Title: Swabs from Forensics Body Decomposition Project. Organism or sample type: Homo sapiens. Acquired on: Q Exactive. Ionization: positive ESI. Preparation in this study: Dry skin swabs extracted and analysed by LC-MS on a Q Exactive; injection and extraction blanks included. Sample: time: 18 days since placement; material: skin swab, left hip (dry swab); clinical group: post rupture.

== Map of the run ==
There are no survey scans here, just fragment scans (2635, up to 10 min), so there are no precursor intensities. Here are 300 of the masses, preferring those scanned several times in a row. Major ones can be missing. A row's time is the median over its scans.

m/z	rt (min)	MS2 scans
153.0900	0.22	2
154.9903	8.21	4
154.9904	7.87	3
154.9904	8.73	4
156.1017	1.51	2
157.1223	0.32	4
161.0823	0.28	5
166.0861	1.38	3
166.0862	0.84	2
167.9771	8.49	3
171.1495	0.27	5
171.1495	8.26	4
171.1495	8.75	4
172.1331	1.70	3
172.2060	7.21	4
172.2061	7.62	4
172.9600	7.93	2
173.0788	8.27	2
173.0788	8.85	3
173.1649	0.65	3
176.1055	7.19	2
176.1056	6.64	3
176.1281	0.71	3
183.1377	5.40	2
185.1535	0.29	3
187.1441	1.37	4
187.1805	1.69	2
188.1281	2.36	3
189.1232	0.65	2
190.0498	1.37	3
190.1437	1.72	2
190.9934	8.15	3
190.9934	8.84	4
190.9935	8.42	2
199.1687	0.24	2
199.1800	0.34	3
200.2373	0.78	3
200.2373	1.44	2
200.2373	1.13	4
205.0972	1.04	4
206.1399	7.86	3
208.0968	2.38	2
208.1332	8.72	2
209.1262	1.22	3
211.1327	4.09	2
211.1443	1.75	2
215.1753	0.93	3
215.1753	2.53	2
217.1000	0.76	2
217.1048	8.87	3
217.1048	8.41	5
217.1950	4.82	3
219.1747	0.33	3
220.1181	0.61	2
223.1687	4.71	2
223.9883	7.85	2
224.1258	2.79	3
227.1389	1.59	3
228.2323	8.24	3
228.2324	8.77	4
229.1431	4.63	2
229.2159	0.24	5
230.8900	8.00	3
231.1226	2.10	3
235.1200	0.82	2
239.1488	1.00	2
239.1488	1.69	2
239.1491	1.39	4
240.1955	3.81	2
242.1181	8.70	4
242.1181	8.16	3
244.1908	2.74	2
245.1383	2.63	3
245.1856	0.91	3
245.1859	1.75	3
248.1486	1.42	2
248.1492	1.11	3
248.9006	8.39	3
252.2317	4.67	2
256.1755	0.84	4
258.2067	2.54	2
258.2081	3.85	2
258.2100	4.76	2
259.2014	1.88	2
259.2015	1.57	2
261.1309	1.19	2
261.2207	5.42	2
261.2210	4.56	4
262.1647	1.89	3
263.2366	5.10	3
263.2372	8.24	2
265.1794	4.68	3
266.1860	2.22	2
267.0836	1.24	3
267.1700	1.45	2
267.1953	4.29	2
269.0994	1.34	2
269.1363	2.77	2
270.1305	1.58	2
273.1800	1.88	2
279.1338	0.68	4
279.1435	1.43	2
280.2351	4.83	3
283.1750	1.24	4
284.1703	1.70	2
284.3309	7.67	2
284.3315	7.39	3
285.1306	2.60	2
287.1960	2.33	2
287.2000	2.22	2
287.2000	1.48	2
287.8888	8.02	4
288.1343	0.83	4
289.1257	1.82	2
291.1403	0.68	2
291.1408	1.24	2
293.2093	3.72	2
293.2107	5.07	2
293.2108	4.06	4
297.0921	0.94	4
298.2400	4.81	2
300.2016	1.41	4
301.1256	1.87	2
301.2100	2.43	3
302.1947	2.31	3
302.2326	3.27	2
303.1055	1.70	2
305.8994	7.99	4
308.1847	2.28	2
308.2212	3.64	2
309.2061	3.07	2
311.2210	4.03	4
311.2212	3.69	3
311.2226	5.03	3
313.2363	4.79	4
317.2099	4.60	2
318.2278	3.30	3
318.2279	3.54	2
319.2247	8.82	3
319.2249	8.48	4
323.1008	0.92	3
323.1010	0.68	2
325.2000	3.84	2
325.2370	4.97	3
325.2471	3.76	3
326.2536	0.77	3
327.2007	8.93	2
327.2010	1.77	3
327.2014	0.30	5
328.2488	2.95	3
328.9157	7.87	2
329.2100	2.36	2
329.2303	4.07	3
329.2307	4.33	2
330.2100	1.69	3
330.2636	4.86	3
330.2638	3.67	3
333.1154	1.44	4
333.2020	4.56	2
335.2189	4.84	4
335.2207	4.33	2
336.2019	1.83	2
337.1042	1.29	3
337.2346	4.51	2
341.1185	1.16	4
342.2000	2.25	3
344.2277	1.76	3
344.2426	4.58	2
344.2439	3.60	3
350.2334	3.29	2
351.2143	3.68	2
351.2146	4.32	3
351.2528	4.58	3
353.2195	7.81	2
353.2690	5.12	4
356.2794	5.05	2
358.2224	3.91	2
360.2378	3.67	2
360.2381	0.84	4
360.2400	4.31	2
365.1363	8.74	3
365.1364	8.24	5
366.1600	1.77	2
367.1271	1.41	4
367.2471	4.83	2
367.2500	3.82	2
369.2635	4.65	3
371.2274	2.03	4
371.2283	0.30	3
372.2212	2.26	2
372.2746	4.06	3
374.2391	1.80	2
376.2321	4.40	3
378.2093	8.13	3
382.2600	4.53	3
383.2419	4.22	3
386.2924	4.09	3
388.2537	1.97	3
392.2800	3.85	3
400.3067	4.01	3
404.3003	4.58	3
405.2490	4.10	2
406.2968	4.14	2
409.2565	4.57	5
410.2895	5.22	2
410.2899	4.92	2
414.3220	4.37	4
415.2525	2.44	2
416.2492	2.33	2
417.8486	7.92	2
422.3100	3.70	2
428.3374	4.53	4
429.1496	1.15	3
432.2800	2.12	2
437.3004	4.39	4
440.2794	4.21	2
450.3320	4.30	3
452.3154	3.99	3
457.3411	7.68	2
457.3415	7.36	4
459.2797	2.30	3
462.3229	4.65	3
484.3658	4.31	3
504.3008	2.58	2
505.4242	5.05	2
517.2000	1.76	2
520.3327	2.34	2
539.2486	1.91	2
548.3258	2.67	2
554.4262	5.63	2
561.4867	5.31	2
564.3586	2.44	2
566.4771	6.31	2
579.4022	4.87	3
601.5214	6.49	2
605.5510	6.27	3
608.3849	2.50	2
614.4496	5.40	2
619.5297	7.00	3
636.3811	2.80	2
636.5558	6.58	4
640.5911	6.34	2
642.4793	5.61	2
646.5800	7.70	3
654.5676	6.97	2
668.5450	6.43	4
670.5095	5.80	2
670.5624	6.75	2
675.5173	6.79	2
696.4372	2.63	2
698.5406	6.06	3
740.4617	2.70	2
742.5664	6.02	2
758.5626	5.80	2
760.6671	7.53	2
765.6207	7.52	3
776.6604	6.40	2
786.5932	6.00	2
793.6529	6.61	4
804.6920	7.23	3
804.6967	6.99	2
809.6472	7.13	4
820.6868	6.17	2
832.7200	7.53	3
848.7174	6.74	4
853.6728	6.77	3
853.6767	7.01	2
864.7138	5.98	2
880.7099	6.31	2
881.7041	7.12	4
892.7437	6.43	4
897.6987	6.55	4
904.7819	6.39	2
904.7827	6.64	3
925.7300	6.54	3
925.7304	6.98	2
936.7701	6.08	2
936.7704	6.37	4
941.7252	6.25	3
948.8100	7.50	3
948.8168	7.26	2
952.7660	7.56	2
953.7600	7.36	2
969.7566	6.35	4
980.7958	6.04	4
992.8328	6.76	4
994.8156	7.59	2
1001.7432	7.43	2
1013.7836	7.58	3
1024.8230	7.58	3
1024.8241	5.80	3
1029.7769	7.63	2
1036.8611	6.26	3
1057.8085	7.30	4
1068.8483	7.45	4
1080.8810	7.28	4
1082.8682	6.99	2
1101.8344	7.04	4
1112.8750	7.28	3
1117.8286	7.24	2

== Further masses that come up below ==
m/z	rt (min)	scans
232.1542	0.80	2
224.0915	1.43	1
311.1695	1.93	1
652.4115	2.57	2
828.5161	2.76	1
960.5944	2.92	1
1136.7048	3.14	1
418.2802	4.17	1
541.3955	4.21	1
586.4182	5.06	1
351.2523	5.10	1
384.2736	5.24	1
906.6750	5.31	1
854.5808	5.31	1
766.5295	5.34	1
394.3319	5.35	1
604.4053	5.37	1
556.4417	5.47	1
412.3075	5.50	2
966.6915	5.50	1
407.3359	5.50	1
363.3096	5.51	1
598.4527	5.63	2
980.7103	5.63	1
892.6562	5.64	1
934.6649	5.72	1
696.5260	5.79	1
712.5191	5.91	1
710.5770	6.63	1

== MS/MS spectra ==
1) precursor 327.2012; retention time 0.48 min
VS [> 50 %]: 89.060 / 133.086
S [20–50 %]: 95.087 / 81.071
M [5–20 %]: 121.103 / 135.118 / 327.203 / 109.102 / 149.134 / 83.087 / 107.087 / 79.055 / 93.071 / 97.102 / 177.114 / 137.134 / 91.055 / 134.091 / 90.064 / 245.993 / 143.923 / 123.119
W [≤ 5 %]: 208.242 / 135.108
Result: C14H30O8, seen as [M+H]+; assigned to heptaethylene glycol, OCCOCCOCCOCCOCCOCCOCCO. Estimated probability 0.92. Likely class: Organooxygen compounds. A better scan would help confirm this.
Fragment ions: 327.203 C14H31O8+ precursor | 133.086 C6H13O3+ from *CCOCCOCCO | 109.102 C8H13+ | 107.087 C8H11+ | 97.102 C7H13+ | 93.071 C7H9+ | 91.055 C7H7+ | 89.060 C4H9O2+ from *CCOCCO | 83.087 C6H11+
Chance of each structure for C14H30O8 [M+H]+: heptaethylene glycol, OCCOCCOCCOCCOCCOCCOCCO: 0.92 | not listed: 0.08

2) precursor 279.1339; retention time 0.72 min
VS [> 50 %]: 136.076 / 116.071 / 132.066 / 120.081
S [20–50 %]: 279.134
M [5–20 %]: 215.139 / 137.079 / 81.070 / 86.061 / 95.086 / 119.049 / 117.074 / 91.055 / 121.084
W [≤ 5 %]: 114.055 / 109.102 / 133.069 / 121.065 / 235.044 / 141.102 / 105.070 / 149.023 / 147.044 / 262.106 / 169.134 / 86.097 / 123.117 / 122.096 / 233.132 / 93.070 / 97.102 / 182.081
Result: Formula C14H18N2O4, ion [M+H]+. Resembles tyrosyl-proline (NC(Cc1ccc(O)cc1)C(=O)N1CCCC1C(=O)O) but not peak for peak; possibly an isomer.
Fragment ions: 279.134 C14H19N2O4+ precursor | 147.044 C9H7O2+ | 136.076 C8H10NO+ | 132.066 C5H10NO3+ | 121.065 C8H9O+ | 120.081 C8H10N+ | 119.049 C8H7O+ | 116.071 C5H10NO2+ | 114.055 C5H8NO2+ | 91.055 C7H7+ | 86.097 C5H12N+

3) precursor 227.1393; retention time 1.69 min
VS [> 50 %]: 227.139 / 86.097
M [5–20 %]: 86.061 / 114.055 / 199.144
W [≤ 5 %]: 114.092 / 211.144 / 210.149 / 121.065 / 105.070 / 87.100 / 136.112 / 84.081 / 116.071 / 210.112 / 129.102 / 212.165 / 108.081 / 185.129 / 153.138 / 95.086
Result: Tentative: cyclo(L-Leu-L-4-Hyp) (C11H18N2O3, [M+H]+), CC(C)CC1NC(=O)C2CC(O)CN2C1=O, or a close isomer. Class: Organic acids and derivatives > Carboxylic acids and derivatives.
Fragment ions: 227.139 C11H19N2O3+ precursor | 199.144 C10H19N2O2+ (CO lost) | 153.138 C9H17N2+ (C2H2O3 lost) | 136.112 C9H14N+ (C2H5NO3 lost) | 114.092 C6H12NO+ | 114.055 C5H8NO2+ | 86.097 C5H12N+ | 86.061 C4H8NO+

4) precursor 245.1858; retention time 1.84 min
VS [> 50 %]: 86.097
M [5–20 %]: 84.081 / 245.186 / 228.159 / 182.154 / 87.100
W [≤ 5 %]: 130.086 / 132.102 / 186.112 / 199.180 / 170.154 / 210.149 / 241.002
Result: C12H24N2O3, [M+H]+: Leucylleucine or an isomer (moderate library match). CC(C)CC(N)C(=O)NC(CC(C)C)C(=O)O Could also be H-Leu-Ile-OH (CCC(C)C(NC(=O)C(N)CC(C)C)C(=O)O).
Fragment ions: 245.186 C12H25N2O3+ precursor | 199.180 C11H23N2O+ (CH2O2 lost) | 132.102 C6H14NO2+ | 86.097 C5H12N+ | 84.081 C5H10N+

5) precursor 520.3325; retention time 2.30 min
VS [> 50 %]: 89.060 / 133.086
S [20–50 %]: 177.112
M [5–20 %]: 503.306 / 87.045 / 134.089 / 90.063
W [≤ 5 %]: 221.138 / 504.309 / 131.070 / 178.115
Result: undecaethylene glycol, C22H46O12, [M+NH4]+, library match (level 2). SMILES OCCOCCOCCOCCOCCOCCOCCOCCOCCOCCOCCO Isomers are not excluded. Compound class: Organooxygen compounds.
Fragment ions: 503.306 C22H47O12+ (NH3 lost) | 221.138 C10H21O5+ from *CCOCCOCCOCCOCCO | 177.112 C8H17O4+ from *CCOCCOCCOCCO | 133.086 C6H13O3+ from *CCOCCOCCO | 131.070 C6H11O3+ | 89.060 C4H9O2+ from *CCOCCO | 87.045 C4H7O2+

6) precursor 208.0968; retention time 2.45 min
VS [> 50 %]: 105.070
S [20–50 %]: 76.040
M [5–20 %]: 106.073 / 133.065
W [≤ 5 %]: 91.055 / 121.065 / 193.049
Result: C11H13NO3, seen as [M+H]+. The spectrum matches Phenylpropionylglycine, O=C(O)CNC(=O)CCc1ccccc1 (MSI level 2). (Organic acids and derivatives > Carboxylic acids and derivatives).
Fragment ions: 133.065 C9H9O+ from *C(=O)CCc1ccccc1 | 105.070 C8H9+ from *CCc1ccccc1 | 91.055 C7H7+ benzyl/tropylium | 76.040 C2H6NO2+

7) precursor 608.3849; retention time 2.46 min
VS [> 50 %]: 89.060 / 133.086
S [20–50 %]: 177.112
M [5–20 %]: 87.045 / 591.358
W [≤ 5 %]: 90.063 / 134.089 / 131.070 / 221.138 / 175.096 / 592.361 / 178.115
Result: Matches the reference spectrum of HO-PEG13-OH. Formula C26H54O14, ion [M+NH4]+, structure OCCOCCOCCOCCOCCOCCOCCOCCOCCOCCOCCOCCOCCO.
Fragment ions: 221.138 C10H21O5+ from *CCOCCOCCOCCOCCO | 177.112 C8H17O4+ from *CCOCCOCCOCCO | 133.086 C6H13O3+ from *CCOCCOCCO | 89.060 C4H9O2+ from *CCOCCO | 87.045 C4H7O2+

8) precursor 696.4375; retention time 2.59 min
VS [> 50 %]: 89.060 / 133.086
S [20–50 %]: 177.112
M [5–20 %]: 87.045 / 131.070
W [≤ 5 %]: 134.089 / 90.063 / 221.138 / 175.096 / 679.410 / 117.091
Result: [M+NH4]+ of C30H62O16, probably HO-PEG15-OH, OCCOCCOCCOCCOCCOCCOCCOCCOCCOCCOCCOCCOCCOCCOCCO. Estimated probability 0.89. Likely class: Organooxygen compounds.
Fragment ions: 177.112 C8H17O4+ from *CCOCCOCCOCCO | 133.086 C6H13O3+ from *CCOCCOCCO | 131.070 C6H11O3+ | 89.060 C4H9O2+ from *CCOCCO | 87.045 C4H7O2+
Chance of each structure for C30H62O16 [M+NH4]+: HO-PEG15-OH, OCCOCCOCCOCCOCCOCCOCCOCCOCCOCCOCCOCCOCCOCCOCCO: 0.89 | not listed: 0.11

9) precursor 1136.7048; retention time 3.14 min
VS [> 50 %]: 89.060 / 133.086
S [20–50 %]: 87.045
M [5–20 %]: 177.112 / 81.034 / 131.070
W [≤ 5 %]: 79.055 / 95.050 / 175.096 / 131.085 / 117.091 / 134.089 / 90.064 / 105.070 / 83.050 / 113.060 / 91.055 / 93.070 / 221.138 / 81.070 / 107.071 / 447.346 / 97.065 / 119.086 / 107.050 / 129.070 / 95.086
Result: [M+NH4]+ of C50H102O26; best candidate, uncertain: OCCOCCOCCOCCOCCOCCOCCOCCOCCOCCOCCOCCOCCOCCOCCOCCOCCOCCOCCOCCOCCOCCOCCOCCOCCO. Estimated probability 0.64.
Fragment ions: 177.112 C8H17O4+ | 175.096 C8H15O4+ | 133.086 C6H13O3+ | 131.085 C10H11+ | 131.070 C6H11O3+ | 117.091 C6H13O2+ | 95.050 C6H7O+ | 89.060 C4H9O2+ | 87.045 C4H7O2+ | 81.034 C5H5O+ | 79.055 C6H7+
Chance of each structure for C50H102O26 [M+NH4]+: OCCOCCOCCOCCOCCOCCOCCOCCOCCOCCOCCOCCOCCOCCOCCOCCOCCOCCOCCOCCOCCOCCOCCOCCOCCO: 0.64 | not listed: 0.36

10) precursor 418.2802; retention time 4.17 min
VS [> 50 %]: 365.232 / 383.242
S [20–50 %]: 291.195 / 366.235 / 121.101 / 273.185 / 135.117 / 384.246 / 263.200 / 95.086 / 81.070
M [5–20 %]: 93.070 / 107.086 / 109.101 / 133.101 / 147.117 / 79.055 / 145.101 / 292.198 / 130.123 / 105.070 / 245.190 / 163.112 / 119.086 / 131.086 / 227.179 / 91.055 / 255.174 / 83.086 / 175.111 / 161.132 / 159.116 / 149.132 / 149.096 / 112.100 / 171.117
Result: Tentatively the lipid MG 18:3;O3 (C21H36O7, [M+NH4]+). Estimated probability 0.56.
Fragment ions: 383.242 C21H35O6+ (H2O + NH3 lost) | 365.232 C21H33O5+ (2 H2O + NH3 lost) | 291.195 C18H27O3+ | 273.185 C18H25O2+ | 255.174 C18H23O+ | 227.179 C17H23+ | 175.111 C12H15O+ | 171.117 C13H15+ | 163.112 C11H15O+ | 161.132 C12H17+ | 159.116 C12H15+ | 149.132 C11H17+ | 149.096 C10H13O+ | 147.117 C11H15+ | 145.101 C11H13+ | 135.117 C10H15+ | 133.101 C10H13+ | 131.086 C10H11+ | 119.086 C9H11+ | 109.101 C8H13+ | 107.086 C8H11+ | 105.070 C8H9+ | 95.086 C7H11+ | 93.070 C7H9+ | 91.055 C7H7+ | 83.086 C6H11+ | 81.070 C6H9+ | 79.055 C6H7+

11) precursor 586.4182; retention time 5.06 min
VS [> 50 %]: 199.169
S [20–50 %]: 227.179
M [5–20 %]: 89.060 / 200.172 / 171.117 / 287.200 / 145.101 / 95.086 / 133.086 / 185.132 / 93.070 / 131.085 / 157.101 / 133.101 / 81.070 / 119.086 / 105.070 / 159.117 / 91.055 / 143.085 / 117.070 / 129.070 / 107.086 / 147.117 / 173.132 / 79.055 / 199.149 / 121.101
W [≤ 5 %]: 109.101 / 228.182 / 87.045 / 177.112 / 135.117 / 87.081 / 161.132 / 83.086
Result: [M+NH4]+ of C28H56O11, probably CCCCCCCCCC(=O)OCCOCCOCCOCCOCCOCCOCCOCCOCCO. Estimated probability 0.71.
Fragment ions: 287.200 C19H27O2+ | 227.179 C17H23+ | 199.169 C12H23O2+ from *CCOC(=O)CCCCCCCCC | 199.149 C15H19+ | 185.132 C14H17+ | 173.132 C13H17+ | 171.117 C13H15+ | 159.117 C12H15+ | 157.101 C12H13+ | 147.117 C11H15+ | 145.101 C11H13+ | 143.085 C11H11+ | 133.101 C10H13+ | 133.086 C6H13O3+ from *CCOCCOCCO | 131.085 C10H11+ | 129.070 C10H9+ | 119.086 C9H11+ | 117.070 C9H9+ | 109.101 C8H13+ | 107.086 C8H11+ | 105.070 C8H9+ | 95.086 C7H11+ | 93.070 C7H9+ | 91.055 C7H7+ | 89.060 C4H9O2+ from *CCOCCO | 87.045 C4H7O2+ | 81.070 C6H9+ | 79.055 C6H7+
Chance of each structure for C28H56O11 [M+NH4]+: CCCCCCCCCC(=O)OCCOCCOCCOCCOCCOCCOCCOCCOCCO: 0.71 | not listed: 0.29

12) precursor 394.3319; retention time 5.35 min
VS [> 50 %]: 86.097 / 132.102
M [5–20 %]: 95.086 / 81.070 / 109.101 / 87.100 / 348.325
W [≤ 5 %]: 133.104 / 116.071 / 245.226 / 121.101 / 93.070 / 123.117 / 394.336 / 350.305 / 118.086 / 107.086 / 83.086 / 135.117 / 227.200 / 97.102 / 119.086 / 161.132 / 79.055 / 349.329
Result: Tentatively the lipid FA 18:2 amide of leucine (C24H43NO3, [M+H]+). Estimated probability 0.64.
Fragment ions: 394.336 C24H44NO3+ precursor | 348.325 C23H42NO+ (CH2O2 lost) | 132.102 C6H14NO2+ | 116.071 C5H10NO2+ | 109.101 C8H13+ | 95.086 C7H11+ | 86.097 C5H12N+ | 81.070 C6H9+

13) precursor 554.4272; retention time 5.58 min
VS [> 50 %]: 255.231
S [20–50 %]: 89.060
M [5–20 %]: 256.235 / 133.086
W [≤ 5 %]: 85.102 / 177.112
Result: Likely CCCCCCCCCCCCCC(=O)OCCOCCOCCOCCOCCOCCOCCO or a close isomer (C28H56O9, [M+NH4]+). Estimated probability 0.74. Likely class: Fatty Acyls.
Fragment ions: 255.231 C16H31O2+ | 133.086 C6H13O3+ | 89.060 C4H9O2+

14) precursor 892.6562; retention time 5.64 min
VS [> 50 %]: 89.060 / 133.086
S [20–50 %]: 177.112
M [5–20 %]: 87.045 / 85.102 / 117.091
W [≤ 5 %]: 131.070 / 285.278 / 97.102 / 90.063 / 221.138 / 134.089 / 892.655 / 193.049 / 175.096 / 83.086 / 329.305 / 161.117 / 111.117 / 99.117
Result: [M+NH4]+ of C44H90O16; a weak lead is CCCCCCCCCCCCCCOCCOCCOCCOCCOCCOCCOCCOCCOCCOCCOCCOCCOCCOCCOCCO or something close to it. Estimated probability 0.52.
Fragment ions: 892.655 C44H94NO16+ precursor | 285.278 C18H37O2+ | 221.138 C10H21O5+ | 177.112 C8H17O4+ | 133.086 C6H13O3+ | 131.070 C6H11O3+ | 117.091 C6H13O2+ | 97.102 C7H13+ | 89.060 C4H9O2+ | 87.045 C4H7O2+ | 85.102 C6H13+
Chance of each structure for C44H90O16 [M+NH4]+: CCCCCCCCCCCCCCOCCOCCOCCOCCOCCOCCOCCOCCOCCOCCOCCOCCOCCOCCOCCO: 0.33 | not listed: 0.67

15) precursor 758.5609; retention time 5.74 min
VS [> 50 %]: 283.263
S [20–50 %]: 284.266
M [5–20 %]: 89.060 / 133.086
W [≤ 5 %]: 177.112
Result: Likely CCCCCCCCCCCCCCCC(=O)OCCOCCOCCOCCOCCOCCOCCOCCOCCOCCOCCO or a close isomer (C38H76O13, [M+NH4]+). Estimated probability 0.72.
Fragment ions: 283.263 C18H35O2+ | 133.086 C6H13O3+ | 89.060 C4H9O2+

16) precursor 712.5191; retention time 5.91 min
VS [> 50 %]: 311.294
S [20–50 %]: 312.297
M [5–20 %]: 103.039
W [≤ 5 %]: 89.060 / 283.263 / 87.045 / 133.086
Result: Likely CCCCCCCCCCCCCCCCCC(=O)OCCOCCOCCOCCOCCOCCOCCOCCOCC(=O)O or a close isomer (C36H70O12, [M+NH4]+). Estimated probability 0.73.
Fragment ions: 311.294 C20H39O2+ | 283.263 C18H35O2+ | 103.039 C4H7O3+ | 89.060 C4H9O2+

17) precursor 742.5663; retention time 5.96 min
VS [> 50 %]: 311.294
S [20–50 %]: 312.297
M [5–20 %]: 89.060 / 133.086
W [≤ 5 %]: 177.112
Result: [M+NH4]+ of C38H76O12; a weak lead is CCCCCCCCCCCCCCCCCC(=O)OCCOCCOCCOCCOCCOCCOCCOCCOCCOCCO or something close to it. Estimated probability 0.69. Likely class: Fatty Acyls.
Fragment ions: 311.294 C20H39O2+ | 133.086 C6H13O3+ | 89.060 C4H9O2+

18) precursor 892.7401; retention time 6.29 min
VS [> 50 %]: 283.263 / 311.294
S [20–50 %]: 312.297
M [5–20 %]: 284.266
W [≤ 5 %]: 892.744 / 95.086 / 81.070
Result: Likely CCCCCCCCCCCCCCCCCC(=O)OCCOCCOCCOCCOCCOCCOCCOCCOC(=O)CCCCCCCCCCCCCCC or a close isomer (C50H98O11, [M+NH4]+). Estimated probability 0.75.
Fragment ions: 892.744 C50H102NO11+ precursor | 311.294 C20H39O2+ | 283.263 C18H35O2+

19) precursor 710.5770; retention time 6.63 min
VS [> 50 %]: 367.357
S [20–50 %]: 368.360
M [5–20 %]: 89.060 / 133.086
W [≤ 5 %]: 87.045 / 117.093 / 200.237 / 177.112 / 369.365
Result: [M+NH4]+ of C38H76O10; a weak lead is CCCCCCCCCCCCCCCCCCCCCC(=O)OCCOCCOCCOCCOCCOCCOCCOCCO or something close to it. Estimated probability 0.69. Likely class: Fatty Acyls.
Fragment ions: 367.357 C24H47O2+

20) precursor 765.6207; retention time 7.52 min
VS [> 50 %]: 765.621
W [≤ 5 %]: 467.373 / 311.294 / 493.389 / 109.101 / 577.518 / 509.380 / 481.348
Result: Likely CCCCCCCCCCCCCCCCCC(=O)OCCOCCOCCOCCOCCOC(=O)CCCCCCCCCCCCCCC or a close isomer (C44H86O8, [M+Na]+). This ion alone may not settle the call. Estimated probability 0.73.
Fragment ions: 765.621 C44H86NaO8+ precursor | 509.380 C28H54NaO6+ | 493.389 C28H54NaO5+ | 311.294 C20H39O2+ | 109.101 C8H13+

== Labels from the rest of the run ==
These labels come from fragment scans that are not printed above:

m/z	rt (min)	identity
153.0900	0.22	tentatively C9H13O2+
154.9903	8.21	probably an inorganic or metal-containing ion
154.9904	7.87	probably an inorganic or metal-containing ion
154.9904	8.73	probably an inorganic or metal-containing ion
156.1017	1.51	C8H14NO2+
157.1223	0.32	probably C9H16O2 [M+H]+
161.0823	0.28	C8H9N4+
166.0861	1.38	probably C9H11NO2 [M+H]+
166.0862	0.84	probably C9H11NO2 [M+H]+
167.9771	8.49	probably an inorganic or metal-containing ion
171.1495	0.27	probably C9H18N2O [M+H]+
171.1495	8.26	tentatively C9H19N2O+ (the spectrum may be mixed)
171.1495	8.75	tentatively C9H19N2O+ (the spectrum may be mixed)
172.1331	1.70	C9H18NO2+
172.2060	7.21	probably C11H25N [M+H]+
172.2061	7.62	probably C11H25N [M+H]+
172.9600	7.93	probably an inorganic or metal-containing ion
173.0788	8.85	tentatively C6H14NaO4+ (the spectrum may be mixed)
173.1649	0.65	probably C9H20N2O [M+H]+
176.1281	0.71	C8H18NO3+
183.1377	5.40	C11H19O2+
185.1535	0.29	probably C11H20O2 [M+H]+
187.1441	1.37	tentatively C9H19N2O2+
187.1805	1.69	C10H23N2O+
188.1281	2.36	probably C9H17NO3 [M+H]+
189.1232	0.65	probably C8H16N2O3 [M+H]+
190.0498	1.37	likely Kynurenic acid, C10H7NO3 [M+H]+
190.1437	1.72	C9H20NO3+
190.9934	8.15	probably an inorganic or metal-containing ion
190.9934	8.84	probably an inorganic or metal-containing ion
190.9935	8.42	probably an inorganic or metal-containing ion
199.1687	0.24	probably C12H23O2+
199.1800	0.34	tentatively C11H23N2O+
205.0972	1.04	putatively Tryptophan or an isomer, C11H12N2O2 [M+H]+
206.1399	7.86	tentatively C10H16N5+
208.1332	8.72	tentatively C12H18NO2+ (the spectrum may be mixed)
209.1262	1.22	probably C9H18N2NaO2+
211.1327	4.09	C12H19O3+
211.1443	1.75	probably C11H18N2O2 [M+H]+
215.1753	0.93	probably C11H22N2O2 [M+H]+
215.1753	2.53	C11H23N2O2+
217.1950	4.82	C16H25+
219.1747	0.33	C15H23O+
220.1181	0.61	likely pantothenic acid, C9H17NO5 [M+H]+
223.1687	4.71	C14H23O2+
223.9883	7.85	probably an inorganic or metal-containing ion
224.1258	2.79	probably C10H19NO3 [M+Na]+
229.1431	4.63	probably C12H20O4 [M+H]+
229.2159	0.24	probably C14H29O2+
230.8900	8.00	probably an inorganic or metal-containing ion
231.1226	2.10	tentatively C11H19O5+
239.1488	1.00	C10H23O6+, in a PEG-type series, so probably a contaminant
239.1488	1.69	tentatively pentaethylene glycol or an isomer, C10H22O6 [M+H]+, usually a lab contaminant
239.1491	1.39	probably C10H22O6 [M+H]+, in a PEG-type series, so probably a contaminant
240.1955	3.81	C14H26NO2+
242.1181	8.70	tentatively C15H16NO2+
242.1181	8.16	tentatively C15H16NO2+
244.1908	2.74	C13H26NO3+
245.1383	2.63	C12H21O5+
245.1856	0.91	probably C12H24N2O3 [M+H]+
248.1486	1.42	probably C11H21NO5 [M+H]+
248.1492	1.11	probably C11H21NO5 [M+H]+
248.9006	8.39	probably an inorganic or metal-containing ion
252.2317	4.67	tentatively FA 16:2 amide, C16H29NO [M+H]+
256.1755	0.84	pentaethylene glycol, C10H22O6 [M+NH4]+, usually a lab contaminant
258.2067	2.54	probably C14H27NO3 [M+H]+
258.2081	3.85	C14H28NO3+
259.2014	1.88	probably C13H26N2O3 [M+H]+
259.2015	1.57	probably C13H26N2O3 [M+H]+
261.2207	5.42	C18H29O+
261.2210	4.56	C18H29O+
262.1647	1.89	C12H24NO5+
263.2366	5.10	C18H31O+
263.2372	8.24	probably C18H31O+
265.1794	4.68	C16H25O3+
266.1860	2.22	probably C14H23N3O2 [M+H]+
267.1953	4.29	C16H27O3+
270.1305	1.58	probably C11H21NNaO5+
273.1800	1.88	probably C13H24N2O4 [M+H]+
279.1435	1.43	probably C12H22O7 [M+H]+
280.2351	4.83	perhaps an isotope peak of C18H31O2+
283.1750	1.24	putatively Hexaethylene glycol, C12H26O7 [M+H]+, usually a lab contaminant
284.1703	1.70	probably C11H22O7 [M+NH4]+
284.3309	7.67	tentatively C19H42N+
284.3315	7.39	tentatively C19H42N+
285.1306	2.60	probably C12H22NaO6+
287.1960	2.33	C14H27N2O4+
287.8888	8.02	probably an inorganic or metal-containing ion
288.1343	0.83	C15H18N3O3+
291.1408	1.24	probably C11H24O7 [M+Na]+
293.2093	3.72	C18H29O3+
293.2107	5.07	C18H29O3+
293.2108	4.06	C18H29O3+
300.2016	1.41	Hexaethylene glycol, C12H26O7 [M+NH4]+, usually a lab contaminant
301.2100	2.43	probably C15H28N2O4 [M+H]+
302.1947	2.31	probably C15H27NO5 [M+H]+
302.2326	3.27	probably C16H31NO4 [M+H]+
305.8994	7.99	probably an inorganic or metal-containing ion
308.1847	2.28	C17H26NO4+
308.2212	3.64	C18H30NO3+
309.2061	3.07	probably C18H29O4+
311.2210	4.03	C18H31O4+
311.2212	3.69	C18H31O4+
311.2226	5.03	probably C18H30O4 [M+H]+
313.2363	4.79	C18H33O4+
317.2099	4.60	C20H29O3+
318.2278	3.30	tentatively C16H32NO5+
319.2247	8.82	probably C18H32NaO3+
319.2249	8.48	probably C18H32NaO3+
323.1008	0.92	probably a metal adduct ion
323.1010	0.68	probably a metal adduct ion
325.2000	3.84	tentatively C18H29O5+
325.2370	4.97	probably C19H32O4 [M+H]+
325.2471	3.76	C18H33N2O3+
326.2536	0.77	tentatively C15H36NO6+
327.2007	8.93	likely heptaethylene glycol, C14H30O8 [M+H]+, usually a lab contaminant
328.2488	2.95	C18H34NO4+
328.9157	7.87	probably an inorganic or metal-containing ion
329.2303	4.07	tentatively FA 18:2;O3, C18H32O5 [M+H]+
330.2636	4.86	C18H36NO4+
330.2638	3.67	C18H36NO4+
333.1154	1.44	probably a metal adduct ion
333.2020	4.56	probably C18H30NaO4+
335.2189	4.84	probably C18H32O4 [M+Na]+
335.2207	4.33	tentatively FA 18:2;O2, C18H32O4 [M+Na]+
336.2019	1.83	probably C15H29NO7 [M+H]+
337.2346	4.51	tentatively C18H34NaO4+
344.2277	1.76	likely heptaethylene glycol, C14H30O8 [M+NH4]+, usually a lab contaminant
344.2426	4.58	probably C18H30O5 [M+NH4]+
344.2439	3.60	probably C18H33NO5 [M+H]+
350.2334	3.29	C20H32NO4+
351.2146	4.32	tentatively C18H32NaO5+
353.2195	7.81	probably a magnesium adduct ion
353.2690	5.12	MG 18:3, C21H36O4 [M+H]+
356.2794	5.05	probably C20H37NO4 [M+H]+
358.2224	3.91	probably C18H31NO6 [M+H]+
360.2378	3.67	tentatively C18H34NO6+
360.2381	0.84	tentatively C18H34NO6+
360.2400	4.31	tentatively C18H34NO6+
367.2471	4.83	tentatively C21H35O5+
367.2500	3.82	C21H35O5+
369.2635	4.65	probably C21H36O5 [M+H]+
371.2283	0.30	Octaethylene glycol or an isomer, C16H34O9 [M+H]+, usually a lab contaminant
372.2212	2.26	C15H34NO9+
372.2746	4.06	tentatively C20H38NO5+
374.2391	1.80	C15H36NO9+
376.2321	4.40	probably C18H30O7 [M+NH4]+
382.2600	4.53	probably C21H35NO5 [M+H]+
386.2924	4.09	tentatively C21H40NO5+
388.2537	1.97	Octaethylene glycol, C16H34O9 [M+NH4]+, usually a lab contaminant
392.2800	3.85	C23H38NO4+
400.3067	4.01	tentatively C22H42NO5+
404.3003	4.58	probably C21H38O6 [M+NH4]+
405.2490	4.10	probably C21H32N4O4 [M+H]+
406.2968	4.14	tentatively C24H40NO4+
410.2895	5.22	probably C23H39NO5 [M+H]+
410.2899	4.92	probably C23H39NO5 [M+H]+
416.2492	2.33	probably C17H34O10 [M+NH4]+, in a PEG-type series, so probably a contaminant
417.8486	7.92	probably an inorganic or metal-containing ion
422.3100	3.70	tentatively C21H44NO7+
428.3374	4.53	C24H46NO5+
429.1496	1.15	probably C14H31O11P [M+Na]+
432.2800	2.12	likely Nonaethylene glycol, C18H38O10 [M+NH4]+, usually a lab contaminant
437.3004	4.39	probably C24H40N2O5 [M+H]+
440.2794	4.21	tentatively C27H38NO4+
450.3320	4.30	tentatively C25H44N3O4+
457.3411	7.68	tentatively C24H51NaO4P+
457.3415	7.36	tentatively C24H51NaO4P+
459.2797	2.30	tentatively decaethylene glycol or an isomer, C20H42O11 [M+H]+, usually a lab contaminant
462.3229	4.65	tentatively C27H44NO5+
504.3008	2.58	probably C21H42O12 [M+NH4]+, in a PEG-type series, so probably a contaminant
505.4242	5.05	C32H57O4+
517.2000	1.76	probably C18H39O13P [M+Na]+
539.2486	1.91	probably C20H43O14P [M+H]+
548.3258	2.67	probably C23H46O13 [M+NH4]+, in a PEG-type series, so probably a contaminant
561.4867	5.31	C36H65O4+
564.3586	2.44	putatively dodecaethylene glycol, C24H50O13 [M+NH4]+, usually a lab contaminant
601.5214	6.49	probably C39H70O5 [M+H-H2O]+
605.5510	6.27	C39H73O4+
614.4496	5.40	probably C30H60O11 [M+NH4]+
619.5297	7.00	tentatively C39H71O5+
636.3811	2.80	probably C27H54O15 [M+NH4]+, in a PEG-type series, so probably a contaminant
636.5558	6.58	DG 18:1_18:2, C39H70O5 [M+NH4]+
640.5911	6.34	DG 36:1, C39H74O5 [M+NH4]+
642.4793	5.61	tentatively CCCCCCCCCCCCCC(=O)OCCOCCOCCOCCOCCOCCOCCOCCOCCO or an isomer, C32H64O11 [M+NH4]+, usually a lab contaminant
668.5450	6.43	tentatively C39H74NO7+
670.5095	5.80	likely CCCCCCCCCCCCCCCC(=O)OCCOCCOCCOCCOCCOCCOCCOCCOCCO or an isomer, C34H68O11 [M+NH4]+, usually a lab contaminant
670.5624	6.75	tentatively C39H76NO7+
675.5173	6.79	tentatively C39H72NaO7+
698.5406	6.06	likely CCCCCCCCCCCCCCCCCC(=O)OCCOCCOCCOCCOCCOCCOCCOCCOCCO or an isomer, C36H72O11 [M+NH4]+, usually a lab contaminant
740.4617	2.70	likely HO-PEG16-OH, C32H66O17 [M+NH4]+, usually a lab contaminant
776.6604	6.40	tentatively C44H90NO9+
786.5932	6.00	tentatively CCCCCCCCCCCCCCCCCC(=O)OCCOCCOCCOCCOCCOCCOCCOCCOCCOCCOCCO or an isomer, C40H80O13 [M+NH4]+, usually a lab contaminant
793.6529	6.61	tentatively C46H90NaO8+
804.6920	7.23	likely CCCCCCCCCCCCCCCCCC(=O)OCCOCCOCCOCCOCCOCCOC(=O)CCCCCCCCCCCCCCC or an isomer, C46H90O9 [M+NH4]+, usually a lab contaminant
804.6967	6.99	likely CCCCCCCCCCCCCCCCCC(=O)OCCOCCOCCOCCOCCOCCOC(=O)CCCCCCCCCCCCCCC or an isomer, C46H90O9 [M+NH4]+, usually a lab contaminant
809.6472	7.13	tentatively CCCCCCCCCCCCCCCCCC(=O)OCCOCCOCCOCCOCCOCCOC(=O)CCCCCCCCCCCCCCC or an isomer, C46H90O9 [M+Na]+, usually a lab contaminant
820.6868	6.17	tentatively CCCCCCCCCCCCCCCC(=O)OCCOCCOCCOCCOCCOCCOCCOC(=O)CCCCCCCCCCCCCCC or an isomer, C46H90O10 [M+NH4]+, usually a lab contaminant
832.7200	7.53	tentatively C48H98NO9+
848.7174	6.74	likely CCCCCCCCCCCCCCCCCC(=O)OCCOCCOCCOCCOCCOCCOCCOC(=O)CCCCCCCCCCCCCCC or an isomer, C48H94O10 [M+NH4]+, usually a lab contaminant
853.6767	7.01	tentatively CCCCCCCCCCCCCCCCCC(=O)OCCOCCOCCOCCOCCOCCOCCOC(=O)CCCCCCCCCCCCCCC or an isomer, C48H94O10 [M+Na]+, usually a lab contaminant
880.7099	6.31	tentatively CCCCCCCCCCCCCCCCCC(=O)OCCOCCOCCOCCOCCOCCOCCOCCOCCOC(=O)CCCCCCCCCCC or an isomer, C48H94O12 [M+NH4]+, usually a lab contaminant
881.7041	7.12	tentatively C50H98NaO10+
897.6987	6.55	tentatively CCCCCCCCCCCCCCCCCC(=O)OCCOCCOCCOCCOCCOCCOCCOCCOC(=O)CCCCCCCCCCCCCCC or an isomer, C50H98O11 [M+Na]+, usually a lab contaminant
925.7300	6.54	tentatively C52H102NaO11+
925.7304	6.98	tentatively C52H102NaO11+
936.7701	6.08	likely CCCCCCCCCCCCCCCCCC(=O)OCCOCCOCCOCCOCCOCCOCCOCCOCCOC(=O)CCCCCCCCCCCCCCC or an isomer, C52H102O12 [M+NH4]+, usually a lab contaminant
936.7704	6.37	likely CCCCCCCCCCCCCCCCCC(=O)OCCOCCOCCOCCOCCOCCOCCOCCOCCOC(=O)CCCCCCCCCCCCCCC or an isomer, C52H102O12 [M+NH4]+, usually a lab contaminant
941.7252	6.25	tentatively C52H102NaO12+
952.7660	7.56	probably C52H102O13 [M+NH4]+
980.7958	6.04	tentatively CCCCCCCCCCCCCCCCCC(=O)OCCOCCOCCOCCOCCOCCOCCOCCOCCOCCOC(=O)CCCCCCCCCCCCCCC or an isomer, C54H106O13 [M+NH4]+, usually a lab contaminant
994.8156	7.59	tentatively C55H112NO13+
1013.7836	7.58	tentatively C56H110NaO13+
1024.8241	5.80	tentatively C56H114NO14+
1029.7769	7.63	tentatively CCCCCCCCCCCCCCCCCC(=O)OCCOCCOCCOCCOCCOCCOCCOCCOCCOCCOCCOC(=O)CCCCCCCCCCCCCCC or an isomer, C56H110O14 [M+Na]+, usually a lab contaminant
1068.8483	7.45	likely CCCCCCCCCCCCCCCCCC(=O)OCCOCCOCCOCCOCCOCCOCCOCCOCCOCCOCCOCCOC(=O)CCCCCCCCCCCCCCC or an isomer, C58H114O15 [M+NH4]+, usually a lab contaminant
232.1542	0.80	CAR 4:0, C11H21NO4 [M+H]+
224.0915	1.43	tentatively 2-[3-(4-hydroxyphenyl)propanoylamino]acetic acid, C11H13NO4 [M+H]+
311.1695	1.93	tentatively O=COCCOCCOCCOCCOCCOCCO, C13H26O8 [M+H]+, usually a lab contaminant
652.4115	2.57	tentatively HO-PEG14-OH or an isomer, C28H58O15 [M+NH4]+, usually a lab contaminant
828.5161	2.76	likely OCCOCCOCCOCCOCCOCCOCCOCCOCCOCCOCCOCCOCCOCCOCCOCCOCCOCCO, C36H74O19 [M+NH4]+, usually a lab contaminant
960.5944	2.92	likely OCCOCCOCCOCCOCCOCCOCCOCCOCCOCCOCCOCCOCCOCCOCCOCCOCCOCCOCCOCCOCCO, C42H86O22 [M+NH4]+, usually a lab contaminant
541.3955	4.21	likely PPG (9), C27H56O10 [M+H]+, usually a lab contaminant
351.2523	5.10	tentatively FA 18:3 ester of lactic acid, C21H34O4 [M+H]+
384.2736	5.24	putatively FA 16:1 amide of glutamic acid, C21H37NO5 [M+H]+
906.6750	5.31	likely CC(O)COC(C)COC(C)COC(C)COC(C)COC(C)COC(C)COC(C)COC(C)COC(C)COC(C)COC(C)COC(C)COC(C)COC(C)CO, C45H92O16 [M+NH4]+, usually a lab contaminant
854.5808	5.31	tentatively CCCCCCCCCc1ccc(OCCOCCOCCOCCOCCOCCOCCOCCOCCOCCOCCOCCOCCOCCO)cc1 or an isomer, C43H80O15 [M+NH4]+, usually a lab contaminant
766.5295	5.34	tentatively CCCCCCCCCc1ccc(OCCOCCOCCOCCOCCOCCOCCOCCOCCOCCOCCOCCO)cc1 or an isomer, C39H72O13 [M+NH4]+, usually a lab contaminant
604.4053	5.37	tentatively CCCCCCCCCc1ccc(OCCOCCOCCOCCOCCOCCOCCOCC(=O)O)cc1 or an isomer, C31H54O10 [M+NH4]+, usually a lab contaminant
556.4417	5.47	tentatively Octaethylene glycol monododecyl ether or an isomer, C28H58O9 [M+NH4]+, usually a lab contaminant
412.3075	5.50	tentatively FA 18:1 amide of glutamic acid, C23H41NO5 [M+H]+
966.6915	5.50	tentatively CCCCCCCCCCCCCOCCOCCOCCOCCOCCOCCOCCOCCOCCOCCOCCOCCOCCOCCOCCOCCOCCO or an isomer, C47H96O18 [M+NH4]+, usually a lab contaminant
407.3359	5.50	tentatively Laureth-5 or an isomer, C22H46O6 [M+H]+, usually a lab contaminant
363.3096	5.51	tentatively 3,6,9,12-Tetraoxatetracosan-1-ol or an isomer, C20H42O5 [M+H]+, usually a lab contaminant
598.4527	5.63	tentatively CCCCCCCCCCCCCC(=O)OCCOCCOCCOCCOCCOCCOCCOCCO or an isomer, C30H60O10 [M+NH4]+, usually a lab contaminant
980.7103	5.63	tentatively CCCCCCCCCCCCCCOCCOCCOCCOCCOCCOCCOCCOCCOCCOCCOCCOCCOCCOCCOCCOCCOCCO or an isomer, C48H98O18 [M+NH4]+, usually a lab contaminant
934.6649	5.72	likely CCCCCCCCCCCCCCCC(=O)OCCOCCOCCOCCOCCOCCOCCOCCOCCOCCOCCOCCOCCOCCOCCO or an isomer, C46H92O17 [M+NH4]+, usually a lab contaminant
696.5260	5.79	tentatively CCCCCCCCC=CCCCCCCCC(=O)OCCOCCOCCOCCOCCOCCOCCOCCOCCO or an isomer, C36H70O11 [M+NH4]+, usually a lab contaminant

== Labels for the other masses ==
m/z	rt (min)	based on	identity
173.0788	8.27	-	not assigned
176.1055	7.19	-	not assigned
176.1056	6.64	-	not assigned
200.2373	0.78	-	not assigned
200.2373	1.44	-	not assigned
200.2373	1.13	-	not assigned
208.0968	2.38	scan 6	putatively Phenylpropionylglycine, C11H13NO3 [M+H]+
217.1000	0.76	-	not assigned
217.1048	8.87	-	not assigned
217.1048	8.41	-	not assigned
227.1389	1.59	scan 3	tentatively cyclo(L-Leu-L-4-Hyp) or an isomer, C11H18N2O3 [M+H]+
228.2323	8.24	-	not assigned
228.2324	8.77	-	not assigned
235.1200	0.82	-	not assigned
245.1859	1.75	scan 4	tentatively Leucylleucine or an isomer, C12H24N2O3 [M+H]+
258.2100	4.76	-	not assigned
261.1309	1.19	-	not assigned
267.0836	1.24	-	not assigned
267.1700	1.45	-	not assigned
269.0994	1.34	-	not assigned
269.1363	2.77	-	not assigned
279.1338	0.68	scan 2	tentatively tyrosyl-proline or an isomer, C14H18N2O4 [M+H]+
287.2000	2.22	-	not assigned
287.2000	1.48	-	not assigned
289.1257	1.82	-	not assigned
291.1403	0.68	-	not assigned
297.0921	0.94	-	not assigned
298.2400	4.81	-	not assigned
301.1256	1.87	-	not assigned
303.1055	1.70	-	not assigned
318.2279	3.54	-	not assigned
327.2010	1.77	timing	probably [M+H]+ of the molecule that gives 344.2277 (likely heptaethylene glycol), usually a lab contaminant
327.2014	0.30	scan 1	likely heptaethylene glycol, C14H30O8 [M+H]+, usually a lab contaminant
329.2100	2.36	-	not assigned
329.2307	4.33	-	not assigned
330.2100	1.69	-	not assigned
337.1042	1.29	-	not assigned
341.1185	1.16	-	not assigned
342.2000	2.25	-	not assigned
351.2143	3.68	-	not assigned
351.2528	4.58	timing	probably [M+H-H2O]+ of the molecule that gives 369.2635 (C21H36O5)
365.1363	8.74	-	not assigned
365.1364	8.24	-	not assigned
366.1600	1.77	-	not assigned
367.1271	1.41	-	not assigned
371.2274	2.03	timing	probably [M+H]+ of the molecule that gives 388.2537 (Octaethylene glycol), usually a lab contaminant
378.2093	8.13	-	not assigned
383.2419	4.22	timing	probably [M+H-H2O]+ of the molecule that gives 418.2802 (tentatively MG 18:3;O3)
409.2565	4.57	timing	probably [M+Na]+ of the molecule that gives 404.3003 (C21H38O6)
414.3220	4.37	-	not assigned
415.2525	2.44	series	likely a PEG-type polymer or detergent, in a series 44.026 Da apart in neutral mass
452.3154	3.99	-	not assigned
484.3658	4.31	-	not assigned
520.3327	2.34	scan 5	putatively undecaethylene glycol, C22H46O12 [M+NH4]+, usually a lab contaminant
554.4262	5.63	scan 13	likely CCCCCCCCCCCCCC(=O)OCCOCCOCCOCCOCCOCCOCCO or an isomer, C28H56O9 [M+NH4]+, usually a lab contaminant
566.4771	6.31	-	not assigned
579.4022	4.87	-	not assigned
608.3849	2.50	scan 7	putatively HO-PEG13-OH, C26H54O14 [M+NH4]+, usually a lab contaminant
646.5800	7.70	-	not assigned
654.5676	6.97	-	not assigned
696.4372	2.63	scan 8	likely HO-PEG15-OH, C30H62O16 [M+NH4]+, usually a lab contaminant
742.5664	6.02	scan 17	tentatively CCCCCCCCCCCCCCCCCC(=O)OCCOCCOCCOCCOCCOCCOCCOCCOCCOCCO or an isomer, C38H76O12 [M+NH4]+, usually a lab contaminant
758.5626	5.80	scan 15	likely CCCCCCCCCCCCCCCC(=O)OCCOCCOCCOCCOCCOCCOCCOCCOCCOCCOCCO or an isomer, C38H76O13 [M+NH4]+, usually a lab contaminant
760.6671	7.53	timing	probably [M+NH4]+ of the molecule that gives 765.6207 (C44H86O8), usually a lab contaminant
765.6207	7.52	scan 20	likely CCCCCCCCCCCCCCCCCC(=O)OCCOCCOCCOCCOCCOC(=O)CCCCCCCCCCCCCCC or an isomer, C44H86O8 [M+Na]+, usually a lab contaminant
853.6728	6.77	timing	probably [M+Na]+ of the molecule that gives 848.7174 (C48H94O10), usually a lab contaminant
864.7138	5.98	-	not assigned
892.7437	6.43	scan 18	likely CCCCCCCCCCCCCCCCCC(=O)OCCOCCOCCOCCOCCOCCOCCOCCOC(=O)CCCCCCCCCCCCCCC or an isomer, C50H98O11 [M+NH4]+, usually a lab contaminant
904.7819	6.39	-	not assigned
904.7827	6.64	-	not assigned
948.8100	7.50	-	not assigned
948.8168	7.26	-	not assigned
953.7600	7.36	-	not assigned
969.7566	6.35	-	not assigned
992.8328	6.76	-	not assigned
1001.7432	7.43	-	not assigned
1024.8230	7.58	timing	probably [M+NH4]+ of the molecule that gives 1029.7769 (C56H110O14), usually a lab contaminant
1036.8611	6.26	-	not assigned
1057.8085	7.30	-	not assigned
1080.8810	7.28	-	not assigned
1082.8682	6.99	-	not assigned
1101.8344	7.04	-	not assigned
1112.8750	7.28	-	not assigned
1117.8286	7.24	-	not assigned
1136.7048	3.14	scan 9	tentatively OCCOCCOCCOCCOCCOCCOCCOCCOCCOCCOCCOCCOCCOCCOCCOCCOCCOCCOCCOCCOCCOCCOCCOCCOCCO, C50H102O26 [M+NH4]+, usually a lab contaminant
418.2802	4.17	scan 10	tentatively MG 18:3;O3, C21H36O7 [M+NH4]+
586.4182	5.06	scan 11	likely CCCCCCCCCC(=O)OCCOCCOCCOCCOCCOCCOCCOCCOCCO, C28H56O11 [M+NH4]+, usually a lab contaminant
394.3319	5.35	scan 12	tentatively FA 18:2 amide of leucine, C24H43NO3 [M+H]+
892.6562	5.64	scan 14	tentatively CCCCCCCCCCCCCCOCCOCCOCCOCCOCCOCCOCCOCCOCCOCCOCCOCCOCCOCCOCCO or an isomer, C44H90O16 [M+NH4]+, usually a lab contaminant
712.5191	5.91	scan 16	likely CCCCCCCCCCCCCCCCCC(=O)OCCOCCOCCOCCOCCOCCOCCOCCOCC(=O)O or an isomer, C36H70O12 [M+NH4]+, usually a lab contaminant
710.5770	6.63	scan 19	tentatively CCCCCCCCCCCCCCCCCCCCCC(=O)OCCOCCOCCOCCOCCOCCOCCOCCO or an isomer, C38H76O10 [M+NH4]+, usually a lab contaminant

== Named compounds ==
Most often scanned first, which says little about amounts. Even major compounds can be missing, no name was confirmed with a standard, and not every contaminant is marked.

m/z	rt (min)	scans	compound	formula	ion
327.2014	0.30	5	likely heptaethylene glycol, usually a lab contaminant	C14H30O8	[M+H]+
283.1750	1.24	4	putatively Hexaethylene glycol, usually a lab contaminant	C12H26O7	[M+H]+
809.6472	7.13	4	tentatively CCCCCCCCCCCCCCCCCC(=O)OCCOCCOCCOCCOCCOCCOC(=O)CCCCCCCCCCCCCCC or an isomer, usually a lab contaminant	C46H90O9	[M+Na]+
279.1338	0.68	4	tentatively tyrosyl-proline or an isomer	C14H18N2O4	[M+H]+
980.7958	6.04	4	tentatively CCCCCCCCCCCCCCCCCC(=O)OCCOCCOCCOCCOCCOCCOCCOCCOCCOCCOC(=O)CCCCCCCCCCCCCCC or an isomer, usually a lab contaminant	C54H106O13	[M+NH4]+
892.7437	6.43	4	likely CCCCCCCCCCCCCCCCCC(=O)OCCOCCOCCOCCOCCOCCOCCOCCOC(=O)CCCCCCCCCCCCCCC or an isomer, usually a lab contaminant	C50H98O11	[M+NH4]+
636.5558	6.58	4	DG 18:1_18:2	C39H70O5	[M+NH4]+
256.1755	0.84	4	pentaethylene glycol, usually a lab contaminant	C10H22O6	[M+NH4]+
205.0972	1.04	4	putatively Tryptophan or an isomer	C11H12N2O2	[M+H]+
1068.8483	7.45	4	likely CCCCCCCCCCCCCCCCCC(=O)OCCOCCOCCOCCOCCOCCOCCOCCOCCOCCOCCOCCOC(=O)CCCCCCCCCCCCCCC or an isomer, usually a lab contaminant	C58H114O15	[M+NH4]+
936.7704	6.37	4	likely CCCCCCCCCCCCCCCCCC(=O)OCCOCCOCCOCCOCCOCCOCCOCCOCCOC(=O)CCCCCCCCCCCCCCC or an isomer, usually a lab contaminant	C52H102O12	[M+NH4]+
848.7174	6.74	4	likely CCCCCCCCCCCCCCCCCC(=O)OCCOCCOCCOCCOCCOCCOCCOC(=O)CCCCCCCCCCCCCCC or an isomer, usually a lab contaminant	C48H94O10	[M+NH4]+
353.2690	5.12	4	MG 18:3	C21H36O4	[M+H]+
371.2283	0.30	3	Octaethylene glycol or an isomer, usually a lab contaminant	C16H34O9	[M+H]+
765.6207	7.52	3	likely CCCCCCCCCCCCCCCCCC(=O)OCCOCCOCCOCCOCCOC(=O)CCCCCCCCCCCCCCC or an isomer, usually a lab contaminant	C44H86O8	[M+Na]+
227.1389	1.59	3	tentatively cyclo(L-Leu-L-4-Hyp) or an isomer	C11H18N2O3	[M+H]+
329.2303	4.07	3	tentatively FA 18:2;O3	C18H32O5	[M+H]+
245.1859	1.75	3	tentatively Leucylleucine or an isomer	C12H24N2O3	[M+H]+
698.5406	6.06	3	likely CCCCCCCCCCCCCCCCCC(=O)OCCOCCOCCOCCOCCOCCOCCOCCOCCO or an isomer, usually a lab contaminant	C36H72O11	[M+NH4]+
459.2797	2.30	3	tentatively decaethylene glycol or an isomer, usually a lab contaminant	C20H42O11	[M+H]+
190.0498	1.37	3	likely Kynurenic acid	C10H7NO3	[M+H]+
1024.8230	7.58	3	tentatively CCCCCCCCCCCCCCCCCC(=O)OCCOCCOCCOCCOCCOCCOCCOCCOCCOCCOCCOC(=O)CCCCCCCCCCCCCCC or an isomer, usually a lab contaminant	C56H110O14	probably [M+NH4]+
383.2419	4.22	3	tentatively MG 18:3;O3	C21H36O7	probably [M+H-H2O]+
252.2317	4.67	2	tentatively FA 16:2 amide	C16H29NO	[M+H]+
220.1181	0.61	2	likely pantothenic acid	C9H17NO5	[M+H]+
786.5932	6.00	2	tentatively CCCCCCCCCCCCCCCCCC(=O)OCCOCCOCCOCCOCCOCCOCCOCCOCCOCCOCCO or an isomer, usually a lab contaminant	C40H80O13	[M+NH4]+
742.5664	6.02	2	tentatively CCCCCCCCCCCCCCCCCC(=O)OCCOCCOCCOCCOCCOCCOCCOCCOCCOCCO or an isomer, usually a lab contaminant	C38H76O12	[M+NH4]+
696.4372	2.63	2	likely HO-PEG15-OH, usually a lab contaminant	C30H62O16	[M+NH4]+
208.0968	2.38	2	putatively Phenylpropionylglycine	C11H13NO3	[M+H]+
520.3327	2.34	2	putatively undecaethylene glycol, usually a lab contaminant	C22H46O12	[M+NH4]+
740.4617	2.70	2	likely HO-PEG16-OH, usually a lab contaminant	C32H66O17	[M+NH4]+
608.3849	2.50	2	putatively HO-PEG13-OH, usually a lab contaminant	C26H54O14	[M+NH4]+
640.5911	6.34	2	DG 36:1	C39H74O5	[M+NH4]+
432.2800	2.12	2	likely Nonaethylene glycol, usually a lab contaminant	C18H38O10	[M+NH4]+
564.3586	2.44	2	putatively dodecaethylene glycol, usually a lab contaminant	C24H50O13	[M+NH4]+
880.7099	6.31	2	tentatively CCCCCCCCCCCCCCCCCC(=O)OCCOCCOCCOCCOCCOCCOCCOCCOCCOC(=O)CCCCCCCCCCC or an isomer, usually a lab contaminant	C48H94O12	[M+NH4]+
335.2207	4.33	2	tentatively FA 18:2;O2	C18H32O4	[M+Na]+
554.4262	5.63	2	likely CCCCCCCCCCCCCC(=O)OCCOCCOCCOCCOCCOCCOCCO or an isomer, usually a lab contaminant	C28H56O9	[M+NH4]+
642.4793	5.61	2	tentatively CCCCCCCCCCCCCC(=O)OCCOCCOCCOCCOCCOCCOCCOCCOCCO or an isomer, usually a lab contaminant	C32H64O11	[M+NH4]+
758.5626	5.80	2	likely CCCCCCCCCCCCCCCC(=O)OCCOCCOCCOCCOCCOCCOCCOCCOCCOCCOCCO or an isomer, usually a lab contaminant	C38H76O13	[M+NH4]+
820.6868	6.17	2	tentatively CCCCCCCCCCCCCCCC(=O)OCCOCCOCCOCCOCCOCCOCCOC(=O)CCCCCCCCCCCCCCC or an isomer, usually a lab contaminant	C46H90O10	[M+NH4]+
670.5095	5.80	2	likely CCCCCCCCCCCCCCCC(=O)OCCOCCOCCOCCOCCOCCOCCOCCOCCO or an isomer, usually a lab contaminant	C34H68O11	[M+NH4]+
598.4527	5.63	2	tentatively CCCCCCCCCCCCCC(=O)OCCOCCOCCOCCOCCOCCOCCOCCO or an isomer, usually a lab contaminant	C30H60O10	[M+NH4]+
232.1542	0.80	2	CAR 4:0	C11H21NO4	[M+H]+
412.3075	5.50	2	tentatively FA 18:1 amide of glutamic acid	C23H41NO5	[M+H]+
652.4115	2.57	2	tentatively HO-PEG14-OH or an isomer, usually a lab contaminant	C28H58O15	[M+NH4]+
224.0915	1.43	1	tentatively 2-[3-(4-hydroxyphenyl)propanoylamino]acetic acid	C11H13NO4	[M+H]+
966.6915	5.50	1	tentatively CCCCCCCCCCCCCOCCOCCOCCOCCOCCOCCOCCOCCOCCOCCOCCOCCOCCOCCOCCOCCOCCO or an isomer, usually a lab contaminant	C47H96O18	[M+NH4]+
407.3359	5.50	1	tentatively Laureth-5 or an isomer, usually a lab contaminant	C22H46O6	[M+H]+
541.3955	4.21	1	likely PPG (9), usually a lab contaminant	C27H56O10	[M+H]+
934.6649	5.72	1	likely CCCCCCCCCCCCCCCC(=O)OCCOCCOCCOCCOCCOCCOCCOCCOCCOCCOCCOCCOCCOCCOCCO or an isomer, usually a lab contaminant	C46H92O17	[M+NH4]+
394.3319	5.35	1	tentatively FA 18:2 amide of leucine	C24H43NO3	[M+H]+
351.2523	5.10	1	tentatively FA 18:3 ester of lactic acid	C21H34O4	[M+H]+
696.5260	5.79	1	tentatively CCCCCCCCC=CCCCCCCCC(=O)OCCOCCOCCOCCOCCOCCOCCOCCOCCO or an isomer, usually a lab contaminant	C36H70O11	[M+NH4]+
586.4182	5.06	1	likely CCCCCCCCCC(=O)OCCOCCOCCOCCOCCOCCOCCOCCOCCO, usually a lab contaminant	C28H56O11	[M+NH4]+
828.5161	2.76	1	likely OCCOCCOCCOCCOCCOCCOCCOCCOCCOCCOCCOCCOCCOCCOCCOCCOCCOCCO, usually a lab contaminant	C36H74O19	[M+NH4]+
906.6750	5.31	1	likely CC(O)COC(C)COC(C)COC(C)COC(C)COC(C)COC(C)COC(C)COC(C)COC(C)COC(C)COC(C)COC(C)COC(C)COC(C)CO, usually a lab contaminant	C45H92O16	[M+NH4]+
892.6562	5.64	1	tentatively CCCCCCCCCCCCCCOCCOCCOCCOCCOCCOCCOCCOCCOCCOCCOCCOCCOCCOCCOCCO or an isomer, usually a lab contaminant	C44H90O16	[M+NH4]+
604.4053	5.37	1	tentatively CCCCCCCCCc1ccc(OCCOCCOCCOCCOCCOCCOCCOCC(=O)O)cc1 or an isomer, usually a lab contaminant	C31H54O10	[M+NH4]+
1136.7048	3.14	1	tentatively OCCOCCOCCOCCOCCOCCOCCOCCOCCOCCOCCOCCOCCOCCOCCOCCOCCOCCOCCOCCOCCOCCOCCOCCOCCO, usually a lab contaminant	C50H102O26	[M+NH4]+
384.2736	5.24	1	putatively FA 16:1 amide of glutamic acid	C21H37NO5	[M+H]+
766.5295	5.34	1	tentatively CCCCCCCCCc1ccc(OCCOCCOCCOCCOCCOCCOCCOCCOCCOCCOCCOCCO)cc1 or an isomer, usually a lab contaminant	C39H72O13	[M+NH4]+
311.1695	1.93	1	tentatively O=COCCOCCOCCOCCOCCOCCO, usually a lab contaminant	C13H26O8	[M+H]+
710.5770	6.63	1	tentatively CCCCCCCCCCCCCCCCCCCCCC(=O)OCCOCCOCCOCCOCCOCCOCCOCCO or an isomer, usually a lab contaminant	C38H76O10	[M+NH4]+
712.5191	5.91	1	likely CCCCCCCCCCCCCCCCCC(=O)OCCOCCOCCOCCOCCOCCOCCOCCOCC(=O)O or an isomer, usually a lab contaminant	C36H70O12	[M+NH4]+
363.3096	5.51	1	tentatively 3,6,9,12-Tetraoxatetracosan-1-ol or an isomer, usually a lab contaminant	C20H42O5	[M+H]+
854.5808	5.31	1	tentatively CCCCCCCCCc1ccc(OCCOCCOCCOCCOCCOCCOCCOCCOCCOCCOCCOCCOCCOCCO)cc1 or an isomer, usually a lab contaminant	C43H80O15	[M+NH4]+
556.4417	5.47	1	tentatively Octaethylene glycol monododecyl ether or an isomer, usually a lab contaminant	C28H58O9	[M+NH4]+
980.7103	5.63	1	tentatively CCCCCCCCCCCCCCOCCOCCOCCOCCOCCOCCOCCOCCOCCOCCOCCOCCOCCOCCOCCOCCOCCO or an isomer, usually a lab contaminant	C48H98O18	[M+NH4]+
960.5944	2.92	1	likely OCCOCCOCCOCCOCCOCCOCCOCCOCCOCCOCCOCCOCCOCCOCCOCCOCCOCCOCCOCCOCCO, usually a lab contaminant	C42H86O22	[M+NH4]+